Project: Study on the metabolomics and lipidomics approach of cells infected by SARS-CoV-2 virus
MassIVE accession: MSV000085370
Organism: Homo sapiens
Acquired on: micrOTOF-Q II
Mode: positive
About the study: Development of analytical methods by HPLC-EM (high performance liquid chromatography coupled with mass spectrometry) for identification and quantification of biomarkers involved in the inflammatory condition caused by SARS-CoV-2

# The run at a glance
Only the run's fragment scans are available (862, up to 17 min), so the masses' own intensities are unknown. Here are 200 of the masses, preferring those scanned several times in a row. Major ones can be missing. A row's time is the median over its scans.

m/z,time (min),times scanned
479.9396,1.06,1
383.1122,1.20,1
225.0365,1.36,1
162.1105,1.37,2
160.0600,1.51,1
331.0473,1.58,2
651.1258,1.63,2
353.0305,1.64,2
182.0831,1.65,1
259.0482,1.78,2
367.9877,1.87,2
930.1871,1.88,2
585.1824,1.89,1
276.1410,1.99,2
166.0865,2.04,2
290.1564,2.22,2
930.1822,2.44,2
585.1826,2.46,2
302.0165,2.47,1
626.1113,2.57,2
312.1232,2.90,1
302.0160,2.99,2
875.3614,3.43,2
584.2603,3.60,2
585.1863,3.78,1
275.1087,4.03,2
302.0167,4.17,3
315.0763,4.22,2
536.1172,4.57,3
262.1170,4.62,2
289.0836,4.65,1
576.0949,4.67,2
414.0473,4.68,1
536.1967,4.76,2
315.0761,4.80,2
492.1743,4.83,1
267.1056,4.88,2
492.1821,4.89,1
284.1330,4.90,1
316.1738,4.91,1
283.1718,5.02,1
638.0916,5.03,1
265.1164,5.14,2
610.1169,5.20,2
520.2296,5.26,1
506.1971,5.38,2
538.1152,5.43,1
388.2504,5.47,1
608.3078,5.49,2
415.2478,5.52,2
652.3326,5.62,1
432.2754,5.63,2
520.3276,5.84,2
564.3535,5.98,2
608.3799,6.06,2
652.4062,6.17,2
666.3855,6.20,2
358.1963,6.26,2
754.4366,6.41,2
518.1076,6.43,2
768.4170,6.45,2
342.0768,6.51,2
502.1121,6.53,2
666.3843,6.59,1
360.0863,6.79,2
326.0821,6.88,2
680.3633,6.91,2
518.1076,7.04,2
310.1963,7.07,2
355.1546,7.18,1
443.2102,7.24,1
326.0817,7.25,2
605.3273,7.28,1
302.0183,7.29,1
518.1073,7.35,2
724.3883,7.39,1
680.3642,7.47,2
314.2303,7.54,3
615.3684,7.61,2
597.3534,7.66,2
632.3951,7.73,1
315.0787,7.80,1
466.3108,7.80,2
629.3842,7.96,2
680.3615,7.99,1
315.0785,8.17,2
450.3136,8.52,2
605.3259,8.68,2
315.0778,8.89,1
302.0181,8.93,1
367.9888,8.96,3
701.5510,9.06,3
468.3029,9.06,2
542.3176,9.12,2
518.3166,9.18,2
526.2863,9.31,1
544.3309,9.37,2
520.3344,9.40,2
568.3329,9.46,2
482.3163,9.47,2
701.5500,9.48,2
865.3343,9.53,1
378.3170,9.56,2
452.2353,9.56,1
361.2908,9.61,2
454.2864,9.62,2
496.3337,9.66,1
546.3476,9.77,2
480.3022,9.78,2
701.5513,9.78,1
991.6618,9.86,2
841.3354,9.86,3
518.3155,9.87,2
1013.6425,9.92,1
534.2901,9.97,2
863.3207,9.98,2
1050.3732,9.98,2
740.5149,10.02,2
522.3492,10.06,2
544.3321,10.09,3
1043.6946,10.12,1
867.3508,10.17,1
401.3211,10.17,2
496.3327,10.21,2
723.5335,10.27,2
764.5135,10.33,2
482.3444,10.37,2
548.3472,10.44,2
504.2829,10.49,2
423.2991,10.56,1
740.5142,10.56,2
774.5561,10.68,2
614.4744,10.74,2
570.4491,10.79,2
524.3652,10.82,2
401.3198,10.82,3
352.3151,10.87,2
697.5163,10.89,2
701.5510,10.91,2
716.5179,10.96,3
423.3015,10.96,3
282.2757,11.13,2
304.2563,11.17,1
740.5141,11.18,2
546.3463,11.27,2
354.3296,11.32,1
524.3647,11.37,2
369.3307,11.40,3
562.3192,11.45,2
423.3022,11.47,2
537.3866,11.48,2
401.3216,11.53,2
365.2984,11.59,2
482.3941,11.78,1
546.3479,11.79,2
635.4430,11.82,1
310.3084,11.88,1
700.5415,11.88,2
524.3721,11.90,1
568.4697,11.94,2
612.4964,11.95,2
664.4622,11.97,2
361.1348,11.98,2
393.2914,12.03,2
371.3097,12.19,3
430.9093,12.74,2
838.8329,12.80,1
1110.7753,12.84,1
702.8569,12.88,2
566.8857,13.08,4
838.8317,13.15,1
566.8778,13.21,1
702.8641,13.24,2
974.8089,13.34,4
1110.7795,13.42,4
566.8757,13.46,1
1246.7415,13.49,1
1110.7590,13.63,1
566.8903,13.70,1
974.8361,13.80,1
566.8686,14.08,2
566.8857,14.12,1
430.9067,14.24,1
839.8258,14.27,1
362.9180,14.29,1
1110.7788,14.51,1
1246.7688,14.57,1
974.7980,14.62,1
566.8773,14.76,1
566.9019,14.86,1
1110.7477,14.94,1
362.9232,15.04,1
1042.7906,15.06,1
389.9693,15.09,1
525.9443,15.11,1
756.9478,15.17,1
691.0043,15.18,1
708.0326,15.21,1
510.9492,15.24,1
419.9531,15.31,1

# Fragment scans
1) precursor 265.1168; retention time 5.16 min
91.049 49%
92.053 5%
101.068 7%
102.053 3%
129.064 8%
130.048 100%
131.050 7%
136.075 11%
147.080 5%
[M+H]+ of Phenylacetylglutamine (C13H16N2O4); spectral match. N=C(O)CCC(N=C(O)Cc1ccccc1)C(=O)O. (Organic acids and derivatives / Carboxylic acids and derivatives).
Fragment ions: m/z 147.080 C10H11O+; m/z 136.075 C8H10NO+; m/z 130.048 C5H8NO3+; m/z 129.064 C5H9N2O2+; m/z 91.049 C2H7N2O2+

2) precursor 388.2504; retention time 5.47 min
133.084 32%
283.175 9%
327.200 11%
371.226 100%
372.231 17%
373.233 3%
[M+NH4]+ of C16H34O9, probably Octaethylene glycol, OCCOCCOCCOCCOCCOCCOCCOCCO. Confidence 0.87. Class: Organooxygen compounds.
Chance of each structure for C16H34O9 [M+NH4]+: Octaethylene glycol, OCCOCCOCCOCCOCCOCCOCCOCCO (0.87); not listed (0.13)
Fragment ions: m/z 371.226 C16H35O9+; m/z 327.200 C14H31O8+; m/z 283.175 C12H27O7+; m/z 133.084 C6H13O3+

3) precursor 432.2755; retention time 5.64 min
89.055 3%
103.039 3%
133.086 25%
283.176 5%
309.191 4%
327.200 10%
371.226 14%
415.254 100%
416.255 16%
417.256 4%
[M+NH4]+ of C18H38O10, probably Nonaethylene glycol, OCCOCCOCCOCCOCCOCCOCCOCCOCCO. Confidence 0.85. Class: Organooxygen compounds.
Chance of each structure for C18H38O10 [M+NH4]+: Nonaethylene glycol, OCCOCCOCCOCCOCCOCCOCCOCCOCCO (0.85); not listed (0.15)
Fragment ions: m/z 415.254 C18H39O10+; m/z 371.226 C16H35O9+; m/z 327.200 C14H31O8+; m/z 133.086 C6H13O3+

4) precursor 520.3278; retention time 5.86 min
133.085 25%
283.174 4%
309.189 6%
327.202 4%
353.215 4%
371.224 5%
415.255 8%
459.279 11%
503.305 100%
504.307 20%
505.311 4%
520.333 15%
[M+NH4]+ of C22H46O12, probably undecaethylene glycol, OCCOCCOCCOCCOCCOCCOCCOCCOCCOCCOCCO. Confidence 0.84. Class: Organooxygen compounds.
Chance of each structure for C22H46O12 [M+NH4]+: undecaethylene glycol, OCCOCCOCCOCCOCCOCCOCCOCCOCCOCCOCCO (0.84); not listed (0.16)
Fragment ions: m/z 520.333 precursor; m/z 503.305 C22H47O12+; m/z 459.279 C20H43O11+; m/z 371.224 C16H35O9+; m/z 133.085 C6H13O3+

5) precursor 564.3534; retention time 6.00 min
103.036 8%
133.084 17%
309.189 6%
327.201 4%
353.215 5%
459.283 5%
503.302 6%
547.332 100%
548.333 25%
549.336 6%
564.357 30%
[M+NH4]+ of C24H50O13, probably dodecaethylene glycol, OCCOCCOCCOCCOCCOCCOCCOCCOCCOCCOCCOCCO. Confidence 0.81. Class: Organooxygen compounds.
Chance of each structure for C24H50O13 [M+NH4]+: dodecaethylene glycol, OCCOCCOCCOCCOCCOCCOCCOCCOCCOCCOCCOCCO (0.81); not listed (0.19)
Fragment ions: m/z 564.357 precursor; m/z 547.332 C24H51O13+; m/z 503.302 C22H47O12+; m/z 309.189 C14H29O7+

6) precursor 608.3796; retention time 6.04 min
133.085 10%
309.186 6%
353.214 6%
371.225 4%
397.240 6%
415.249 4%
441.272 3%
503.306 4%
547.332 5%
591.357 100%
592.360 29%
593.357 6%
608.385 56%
[M+NH4]+ of C26H54O14, probably HO-PEG13-OH, OCCOCCOCCOCCOCCOCCOCCOCCOCCOCCOCCOCCOCCO. Confidence 0.75.
Chance of each structure for C26H54O14 [M+NH4]+: HO-PEG13-OH, OCCOCCOCCOCCOCCOCCOCCOCCOCCOCCOCCOCCOCCO (0.75); not listed (0.25)
Fragment ions: m/z 608.385 precursor; m/z 591.357 C26H55O14+; m/z 547.332 C24H51O13+; m/z 415.249 C18H39O10+; m/z 133.085 C6H13O3+

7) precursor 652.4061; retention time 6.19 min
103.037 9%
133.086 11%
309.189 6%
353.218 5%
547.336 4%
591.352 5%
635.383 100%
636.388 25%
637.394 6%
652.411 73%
[M+NH4]+ of C28H58O15, probably HO-PEG14-OH, OCCOCCOCCOCCOCCOCCOCCOCCOCCOCCOCCOCCOCCOCCO. Confidence 0.78. Class: Organooxygen compounds.
Chance of each structure for C28H58O15 [M+NH4]+: HO-PEG14-OH, OCCOCCOCCOCCOCCOCCOCCOCCOCCOCCOCCOCCOCCOCCO (0.78); not listed (0.22)
Fragment ions: m/z 652.411 precursor; m/z 635.383 C28H59O15+; m/z 591.352 C26H55O14+; m/z 309.189 C14H29O7+

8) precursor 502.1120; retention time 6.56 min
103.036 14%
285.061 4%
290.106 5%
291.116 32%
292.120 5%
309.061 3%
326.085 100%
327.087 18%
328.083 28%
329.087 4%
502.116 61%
[M+H]+ of C24H21ClFN3O6; best candidate, uncertain: Cc1n2c(c[n+]1C1OC(C(=O)[O-])C(O)C(O)C1O)CN=C(c1ccccc1F)c1cc(Cl)ccc1-2. Confidence 0.68. Class: Benzodiazepines.
Chance of each structure for C24H21ClFN3O6 [M+H]+: Cc1n2c(c[n+]1C1OC(C(=O)[O-])C(O)C(O)C1O)CN=C(c1ccccc1F)c1cc(Cl)ccc1-2 (0.68); not listed (0.32)

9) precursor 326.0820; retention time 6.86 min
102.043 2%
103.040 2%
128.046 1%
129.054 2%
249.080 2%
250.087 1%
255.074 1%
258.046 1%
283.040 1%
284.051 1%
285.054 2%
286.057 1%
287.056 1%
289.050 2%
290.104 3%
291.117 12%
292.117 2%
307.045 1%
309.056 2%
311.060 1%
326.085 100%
[M+H]+ of C18H13ClFN3; best candidate, uncertain: Midazolam, Cc1ncc2n1-c1ccc(Cl)cc1C(c1ccccc1F)=NC2. Confidence 0.62. Class: Benzodiazepines.
Chance of each structure for C18H13ClFN3 [M+H]+: Midazolam, Cc1ncc2n1-c1ccc(Cl)cc1C(c1ccccc1F)=NC2 (0.62); Cc1cc2n(n1)-c1ccc(Cl)cc1C(c1ccccc1F)=NC2 (in silico) (0.04); not listed (0.34)
Fragment ions: m/z 326.085 precursor; m/z 309.056 C18H11ClFN2+; m/z 291.117 C18H14FN3+•; m/z 283.040 C16H9ClFN2+; m/z 258.046 C15H10ClFN+; m/z 249.080 C16H10FN2+; m/z 103.040 C7H5N+•

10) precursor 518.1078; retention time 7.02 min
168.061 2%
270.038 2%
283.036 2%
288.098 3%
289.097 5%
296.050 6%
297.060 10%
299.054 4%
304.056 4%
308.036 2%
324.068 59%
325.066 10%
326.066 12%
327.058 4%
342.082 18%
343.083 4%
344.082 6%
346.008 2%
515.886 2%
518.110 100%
Tentatively 1-hydroxymidazolam beta-glucuronide, O=C(O)C1OC(OCc2ncc3n2-c2ccc(Cl)cc2C(c2ccccc2F)=NC3)C(O)C(O)C1O or a related isomer (C24H21ClFN3O7, [M+H]+). Confidence 0.63. Class: Benzodiazepines.
Fragment ions: m/z 518.110 precursor; m/z 324.068 C18H12ClFN3+

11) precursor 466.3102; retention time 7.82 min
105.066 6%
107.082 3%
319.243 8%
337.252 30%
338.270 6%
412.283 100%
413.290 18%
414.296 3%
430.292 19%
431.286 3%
[M+H]+ of C26H43NO6; best candidate, uncertain: glycocholic acid, CC(CCC(=O)NCC(=O)O)C1CCC2C3C(O)CC4CC(O)CCC4(C)C3CC(O)C12C. Confidence 0.57. Class: Steroids and steroid derivatives.
Chance of each structure for C26H43NO6 [M+H]+: glycocholic acid, CC(CCC(=O)NCC(=O)O)C1CCC2C3C(O)CC4CC(O)CCC4(C)C3CC(O)C12C (0.57); CC(CCC(=O)NCC(=O)O)C1CCC2C3(O)CCC4CC(O)CCC4(C)C3CC(O)C12C (0.12); not listed (0.31)
Fragment ions: m/z 430.292 C26H40NO4+; m/z 412.283 C26H38NO3+; m/z 337.252 C24H33O+

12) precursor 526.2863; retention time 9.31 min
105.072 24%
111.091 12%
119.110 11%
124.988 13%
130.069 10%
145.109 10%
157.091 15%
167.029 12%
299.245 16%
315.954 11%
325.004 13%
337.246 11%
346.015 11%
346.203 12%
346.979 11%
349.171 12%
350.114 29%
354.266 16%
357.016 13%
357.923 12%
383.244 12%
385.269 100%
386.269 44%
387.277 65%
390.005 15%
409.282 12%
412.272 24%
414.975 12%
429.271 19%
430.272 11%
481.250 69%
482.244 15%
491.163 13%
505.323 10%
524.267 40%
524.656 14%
[M+H]+ of LPE 22:6, C27H44NO7P (rule-based lipid annotation).
Fragment ions: m/z 429.271 C23H42O5P+; m/z 409.282 C24H42O3P+; m/z 383.244 C24H33NO3+•

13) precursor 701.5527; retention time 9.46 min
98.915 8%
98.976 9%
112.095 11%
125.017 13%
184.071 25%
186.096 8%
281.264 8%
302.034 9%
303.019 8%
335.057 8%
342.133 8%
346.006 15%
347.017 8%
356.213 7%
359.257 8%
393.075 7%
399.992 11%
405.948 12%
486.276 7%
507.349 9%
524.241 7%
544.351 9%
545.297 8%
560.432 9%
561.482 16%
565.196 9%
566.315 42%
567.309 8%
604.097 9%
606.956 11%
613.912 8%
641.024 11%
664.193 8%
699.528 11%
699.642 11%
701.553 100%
[M+H]+ of SM 34:2;O2, C39H77N2O6P (rule-based lipid annotation).
Fragment ions: m/z 701.553 precursor; m/z 184.071 C5H15NO4P+

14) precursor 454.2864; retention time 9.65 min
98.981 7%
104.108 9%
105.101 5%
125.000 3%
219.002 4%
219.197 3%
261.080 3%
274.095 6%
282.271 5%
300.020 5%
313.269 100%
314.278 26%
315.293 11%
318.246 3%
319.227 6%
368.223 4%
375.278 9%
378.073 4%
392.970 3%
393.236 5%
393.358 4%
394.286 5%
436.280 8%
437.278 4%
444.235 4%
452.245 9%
Fragments are those of a lysophosphatidylethanolamine. Mass fits LPE 16:0, C21H44NO7P, as [M+H]+.
Fragment ions: m/z 436.280 C21H43NO6P+; m/z 393.236 C19H38O6P+; m/z 319.227 C20H31O3+

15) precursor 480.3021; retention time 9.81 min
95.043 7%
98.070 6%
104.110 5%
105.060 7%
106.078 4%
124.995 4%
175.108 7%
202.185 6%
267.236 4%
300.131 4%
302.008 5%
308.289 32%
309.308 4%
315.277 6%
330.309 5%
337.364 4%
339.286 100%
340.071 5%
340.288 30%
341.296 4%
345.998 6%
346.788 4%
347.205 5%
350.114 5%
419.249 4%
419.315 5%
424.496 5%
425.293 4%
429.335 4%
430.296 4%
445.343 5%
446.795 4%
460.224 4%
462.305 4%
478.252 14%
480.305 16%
LPE 18:1, C23H46NO7P, [M+H]+; lysophosphatidylethanolamine by its class-specific fragments.
Fragment ions: m/z 480.305 precursor; m/z 339.286 C21H39O3+

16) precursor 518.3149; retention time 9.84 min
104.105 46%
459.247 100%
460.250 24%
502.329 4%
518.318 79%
Probably LPC 16:0, C24H50NO7P, as [M+Na]+. Confidence 0.76.
Fragment ions: m/z 518.318 precursor; m/z 459.247 C21H41NaO7P+

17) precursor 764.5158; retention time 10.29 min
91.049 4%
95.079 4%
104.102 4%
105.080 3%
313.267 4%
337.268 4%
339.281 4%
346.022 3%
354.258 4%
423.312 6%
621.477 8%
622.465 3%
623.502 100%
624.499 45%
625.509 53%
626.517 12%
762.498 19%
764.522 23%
PE 38:6, C43H74NO8P, [M+H]+; phosphatidylethanolamine by its class-specific fragments. Only the total of carbons and double bonds is known.
Fragment ions: m/z 764.522 precursor; m/z 623.502 C41H67O4+

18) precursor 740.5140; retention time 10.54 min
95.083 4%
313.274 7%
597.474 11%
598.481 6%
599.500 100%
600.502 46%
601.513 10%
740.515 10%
phosphatidylethanolamine; PE 36:4; C41H74NO8P; [M+H]+.
Fragment ions: m/z 740.515 precursor; m/z 601.513 C39H69O4+; m/z 599.500 C39H67O4+; m/z 313.274 C19H37O3+

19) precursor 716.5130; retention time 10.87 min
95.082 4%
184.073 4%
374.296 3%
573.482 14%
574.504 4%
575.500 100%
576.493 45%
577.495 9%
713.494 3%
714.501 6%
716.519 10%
Fragments are those of a phosphatidylethanolamine. Mass fits PE 34:2, C39H74NO8P, as [M+H]+.
Fragment ions: m/z 716.519 precursor; m/z 576.493 C36H66NO4+; m/z 575.500 C37H67O4+; m/z 573.482 C37H65O4+

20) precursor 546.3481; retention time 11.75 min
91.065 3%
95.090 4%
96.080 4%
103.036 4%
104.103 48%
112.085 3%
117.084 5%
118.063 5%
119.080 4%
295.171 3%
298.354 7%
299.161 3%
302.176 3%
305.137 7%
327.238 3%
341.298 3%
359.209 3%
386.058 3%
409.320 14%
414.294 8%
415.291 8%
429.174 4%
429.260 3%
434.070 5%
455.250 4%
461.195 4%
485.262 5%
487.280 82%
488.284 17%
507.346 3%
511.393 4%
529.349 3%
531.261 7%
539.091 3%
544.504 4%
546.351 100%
Probably LPC 18:0, C26H54NO7P, as [M+Na]+. Confidence 0.90.
Fragment ions: m/z 546.351 precursor; m/z 487.280 C23H45NaO7P+; m/z 415.291 C21H45NaO4P+; m/z 96.080 C6H10N+

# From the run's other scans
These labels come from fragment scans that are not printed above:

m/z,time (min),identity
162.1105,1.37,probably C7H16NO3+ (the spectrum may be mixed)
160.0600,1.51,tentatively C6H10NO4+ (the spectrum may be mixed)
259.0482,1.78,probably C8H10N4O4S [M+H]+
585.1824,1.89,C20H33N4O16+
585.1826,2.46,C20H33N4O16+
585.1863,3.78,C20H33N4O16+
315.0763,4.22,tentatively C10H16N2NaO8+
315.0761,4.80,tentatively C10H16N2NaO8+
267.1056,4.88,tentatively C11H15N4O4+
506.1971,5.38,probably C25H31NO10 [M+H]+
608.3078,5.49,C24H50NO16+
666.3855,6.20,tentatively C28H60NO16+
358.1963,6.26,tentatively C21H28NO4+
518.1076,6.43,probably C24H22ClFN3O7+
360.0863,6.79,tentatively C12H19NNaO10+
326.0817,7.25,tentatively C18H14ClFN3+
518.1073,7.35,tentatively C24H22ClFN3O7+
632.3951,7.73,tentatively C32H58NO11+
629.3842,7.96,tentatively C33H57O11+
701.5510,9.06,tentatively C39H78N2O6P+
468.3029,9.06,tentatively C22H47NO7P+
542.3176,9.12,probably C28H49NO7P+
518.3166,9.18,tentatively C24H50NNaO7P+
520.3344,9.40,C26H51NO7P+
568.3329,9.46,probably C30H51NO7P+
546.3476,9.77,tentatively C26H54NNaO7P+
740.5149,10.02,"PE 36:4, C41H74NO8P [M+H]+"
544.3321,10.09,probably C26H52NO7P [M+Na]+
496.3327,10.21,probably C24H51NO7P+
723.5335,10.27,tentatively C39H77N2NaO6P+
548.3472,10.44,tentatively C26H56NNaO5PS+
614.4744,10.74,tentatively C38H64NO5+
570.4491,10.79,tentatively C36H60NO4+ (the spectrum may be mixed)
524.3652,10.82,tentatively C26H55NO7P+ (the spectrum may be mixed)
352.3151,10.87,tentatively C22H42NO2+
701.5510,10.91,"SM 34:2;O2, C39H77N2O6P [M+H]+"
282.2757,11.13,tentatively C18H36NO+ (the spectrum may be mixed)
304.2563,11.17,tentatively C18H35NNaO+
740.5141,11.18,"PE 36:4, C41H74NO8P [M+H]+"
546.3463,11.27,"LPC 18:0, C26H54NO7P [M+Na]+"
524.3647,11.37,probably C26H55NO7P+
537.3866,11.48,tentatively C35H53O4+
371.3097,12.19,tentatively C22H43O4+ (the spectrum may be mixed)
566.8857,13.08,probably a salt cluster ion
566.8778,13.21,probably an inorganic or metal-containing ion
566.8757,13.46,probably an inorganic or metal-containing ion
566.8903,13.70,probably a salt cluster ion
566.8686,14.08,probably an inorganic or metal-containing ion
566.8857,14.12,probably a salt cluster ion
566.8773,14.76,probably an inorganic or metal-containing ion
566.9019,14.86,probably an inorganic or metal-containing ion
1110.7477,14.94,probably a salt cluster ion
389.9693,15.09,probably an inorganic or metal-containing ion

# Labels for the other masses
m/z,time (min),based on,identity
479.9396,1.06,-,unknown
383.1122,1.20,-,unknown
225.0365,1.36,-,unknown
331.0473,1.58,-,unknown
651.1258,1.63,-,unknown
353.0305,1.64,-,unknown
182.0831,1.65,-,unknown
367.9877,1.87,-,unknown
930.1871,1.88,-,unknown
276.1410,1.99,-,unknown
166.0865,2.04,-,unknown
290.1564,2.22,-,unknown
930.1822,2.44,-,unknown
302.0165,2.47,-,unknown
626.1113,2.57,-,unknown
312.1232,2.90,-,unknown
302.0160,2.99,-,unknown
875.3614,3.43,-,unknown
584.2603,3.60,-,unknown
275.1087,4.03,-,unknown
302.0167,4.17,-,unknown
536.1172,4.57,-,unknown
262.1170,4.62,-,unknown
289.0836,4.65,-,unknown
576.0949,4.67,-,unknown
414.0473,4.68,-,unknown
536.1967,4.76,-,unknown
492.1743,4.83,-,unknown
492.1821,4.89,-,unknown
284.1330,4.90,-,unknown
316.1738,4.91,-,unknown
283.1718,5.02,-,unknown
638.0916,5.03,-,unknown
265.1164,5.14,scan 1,"putatively Phenylacetylglutamine, C13H16N2O4 [M+H]+"
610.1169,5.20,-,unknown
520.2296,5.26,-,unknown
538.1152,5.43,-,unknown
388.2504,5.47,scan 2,"likely Octaethylene glycol, C16H34O9 [M+NH4]+, usually a lab contaminant"
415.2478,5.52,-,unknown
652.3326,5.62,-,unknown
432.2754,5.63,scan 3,"likely Nonaethylene glycol, C18H38O10 [M+NH4]+, usually a lab contaminant"
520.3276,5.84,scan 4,"likely undecaethylene glycol, C22H46O12 [M+NH4]+, usually a lab contaminant"
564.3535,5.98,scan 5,"likely dodecaethylene glycol, C24H50O13 [M+NH4]+, usually a lab contaminant"
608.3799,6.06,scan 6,"likely HO-PEG13-OH, C26H54O14 [M+NH4]+, usually a lab contaminant"
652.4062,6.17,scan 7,"likely HO-PEG14-OH, C28H58O15 [M+NH4]+, usually a lab contaminant"
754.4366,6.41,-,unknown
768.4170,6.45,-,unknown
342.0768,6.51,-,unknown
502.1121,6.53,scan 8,"tentatively Cc1n2c(c[n+]1C1OC(C(=O)[O-])C(O)C(O)C1O)CN=C(c1ccccc1F)c1cc(Cl)ccc1-2, C24H21ClFN3O6 [M+H]+"
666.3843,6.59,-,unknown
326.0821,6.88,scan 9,"tentatively Midazolam, C18H13ClFN3 [M+H]+"
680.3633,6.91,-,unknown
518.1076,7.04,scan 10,"tentatively 1-hydroxymidazolam beta-glucuronide or an isomer, C24H21ClFN3O7 [M+H]+"
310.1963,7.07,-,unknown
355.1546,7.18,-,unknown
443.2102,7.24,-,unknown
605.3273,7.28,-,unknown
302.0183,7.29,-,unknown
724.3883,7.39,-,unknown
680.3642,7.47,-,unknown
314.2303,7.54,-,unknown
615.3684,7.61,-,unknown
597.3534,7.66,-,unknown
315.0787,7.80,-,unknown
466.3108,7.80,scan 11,"tentatively glycocholic acid, C26H43NO6 [M+H]+"
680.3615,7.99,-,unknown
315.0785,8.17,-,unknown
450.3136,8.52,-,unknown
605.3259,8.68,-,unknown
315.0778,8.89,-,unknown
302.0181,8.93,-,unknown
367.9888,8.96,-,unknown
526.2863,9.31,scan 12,"LPE 22:6, C27H44NO7P [M+H]+"
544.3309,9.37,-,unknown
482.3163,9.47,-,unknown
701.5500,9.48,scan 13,"SM 34:2;O2, C39H77N2O6P [M+H]+"
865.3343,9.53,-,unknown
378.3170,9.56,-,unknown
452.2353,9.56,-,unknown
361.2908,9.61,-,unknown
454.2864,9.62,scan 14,"LPE 16:0, C21H44NO7P [M+H]+"
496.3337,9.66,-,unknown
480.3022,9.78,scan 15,"LPE 18:1, C23H46NO7P [M+H]+"
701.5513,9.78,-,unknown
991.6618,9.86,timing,probably [2M+H]+ of the molecule that gives 518.3155 (likely LPC 16:0)
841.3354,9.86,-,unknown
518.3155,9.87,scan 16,"likely LPC 16:0, C24H50NO7P [M+Na]+"
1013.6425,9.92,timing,probably [2M+Na]+ of the molecule that gives 518.3155 (likely LPC 16:0)
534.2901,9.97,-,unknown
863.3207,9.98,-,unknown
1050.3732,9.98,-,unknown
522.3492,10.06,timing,probably [M+H]+ of the molecule that gives 544.3321 (C26H52NO7P)
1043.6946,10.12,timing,probably [2M+H]+ of the molecule that gives 544.3321 (C26H52NO7P)
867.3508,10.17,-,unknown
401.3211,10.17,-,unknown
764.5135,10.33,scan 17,"PE 38:6, C43H74NO8P [M+H]+"
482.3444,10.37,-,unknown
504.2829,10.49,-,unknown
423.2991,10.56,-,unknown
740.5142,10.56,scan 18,"PE 36:4, C41H74NO8P [M+H]+"
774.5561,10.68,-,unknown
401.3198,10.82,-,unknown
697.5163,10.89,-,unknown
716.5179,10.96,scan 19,"PE 34:2, C39H74NO8P [M+H]+"
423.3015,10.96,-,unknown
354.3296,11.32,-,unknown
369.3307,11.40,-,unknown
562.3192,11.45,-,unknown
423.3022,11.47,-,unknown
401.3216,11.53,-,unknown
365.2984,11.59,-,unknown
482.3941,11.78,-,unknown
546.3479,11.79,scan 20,"likely LPC 18:0, C26H54NO7P [M+Na]+"
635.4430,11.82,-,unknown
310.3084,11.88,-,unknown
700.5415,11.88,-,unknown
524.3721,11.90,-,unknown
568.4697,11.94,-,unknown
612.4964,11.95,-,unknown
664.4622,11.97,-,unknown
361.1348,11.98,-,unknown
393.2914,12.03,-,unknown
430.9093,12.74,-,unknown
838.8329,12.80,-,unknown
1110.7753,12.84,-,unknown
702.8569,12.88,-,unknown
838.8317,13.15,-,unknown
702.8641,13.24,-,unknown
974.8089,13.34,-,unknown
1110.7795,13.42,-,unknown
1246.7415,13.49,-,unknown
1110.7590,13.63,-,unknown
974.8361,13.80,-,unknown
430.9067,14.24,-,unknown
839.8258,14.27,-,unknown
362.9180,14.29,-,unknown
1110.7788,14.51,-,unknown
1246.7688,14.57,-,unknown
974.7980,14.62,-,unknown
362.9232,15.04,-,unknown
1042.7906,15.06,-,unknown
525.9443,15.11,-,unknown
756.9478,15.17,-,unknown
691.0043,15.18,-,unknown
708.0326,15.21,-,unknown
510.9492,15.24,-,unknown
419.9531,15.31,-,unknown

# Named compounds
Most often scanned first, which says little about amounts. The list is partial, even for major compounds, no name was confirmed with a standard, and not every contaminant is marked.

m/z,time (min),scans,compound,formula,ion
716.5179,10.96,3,PE 34:2,C39H74NO8P,[M+H]+
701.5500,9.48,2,SM 34:2;O2,C39H77N2O6P,[M+H]+
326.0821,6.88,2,tentatively Midazolam,C18H13ClFN3,[M+H]+
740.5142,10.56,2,PE 36:4,C41H74NO8P,[M+H]+
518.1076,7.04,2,tentatively 1-hydroxymidazolam beta-glucuronide or an isomer,C24H21ClFN3O7,[M+H]+
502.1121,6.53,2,tentatively Cc1n2c(c[n+]1C1OC(C(=O)[O-])C(O)C(O)C1O)CN=C(c1ccccc1F)c1cc(Cl)ccc1-2,C24H21ClFN3O6,[M+H]+
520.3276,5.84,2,"likely undecaethylene glycol, usually a lab contaminant",C22H46O12,[M+NH4]+
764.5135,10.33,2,PE 38:6,C43H74NO8P,[M+H]+
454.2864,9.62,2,LPE 16:0,C21H44NO7P,[M+H]+
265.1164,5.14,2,putatively Phenylacetylglutamine,C13H16N2O4,[M+H]+
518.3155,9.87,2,likely LPC 16:0,C24H50NO7P,[M+Na]+
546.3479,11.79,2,likely LPC 18:0,C26H54NO7P,[M+Na]+
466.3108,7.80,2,tentatively glycocholic acid,C26H43NO6,[M+H]+
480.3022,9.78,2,LPE 18:1,C23H46NO7P,[M+H]+
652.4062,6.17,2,"likely HO-PEG14-OH, usually a lab contaminant",C28H58O15,[M+NH4]+
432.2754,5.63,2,"likely Nonaethylene glycol, usually a lab contaminant",C18H38O10,[M+NH4]+
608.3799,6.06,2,"likely HO-PEG13-OH, usually a lab contaminant",C26H54O14,[M+NH4]+
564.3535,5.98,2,"likely dodecaethylene glycol, usually a lab contaminant",C24H50O13,[M+NH4]+
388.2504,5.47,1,"likely Octaethylene glycol, usually a lab contaminant",C16H34O9,[M+NH4]+
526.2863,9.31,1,LPE 22:6,C27H44NO7P,[M+H]+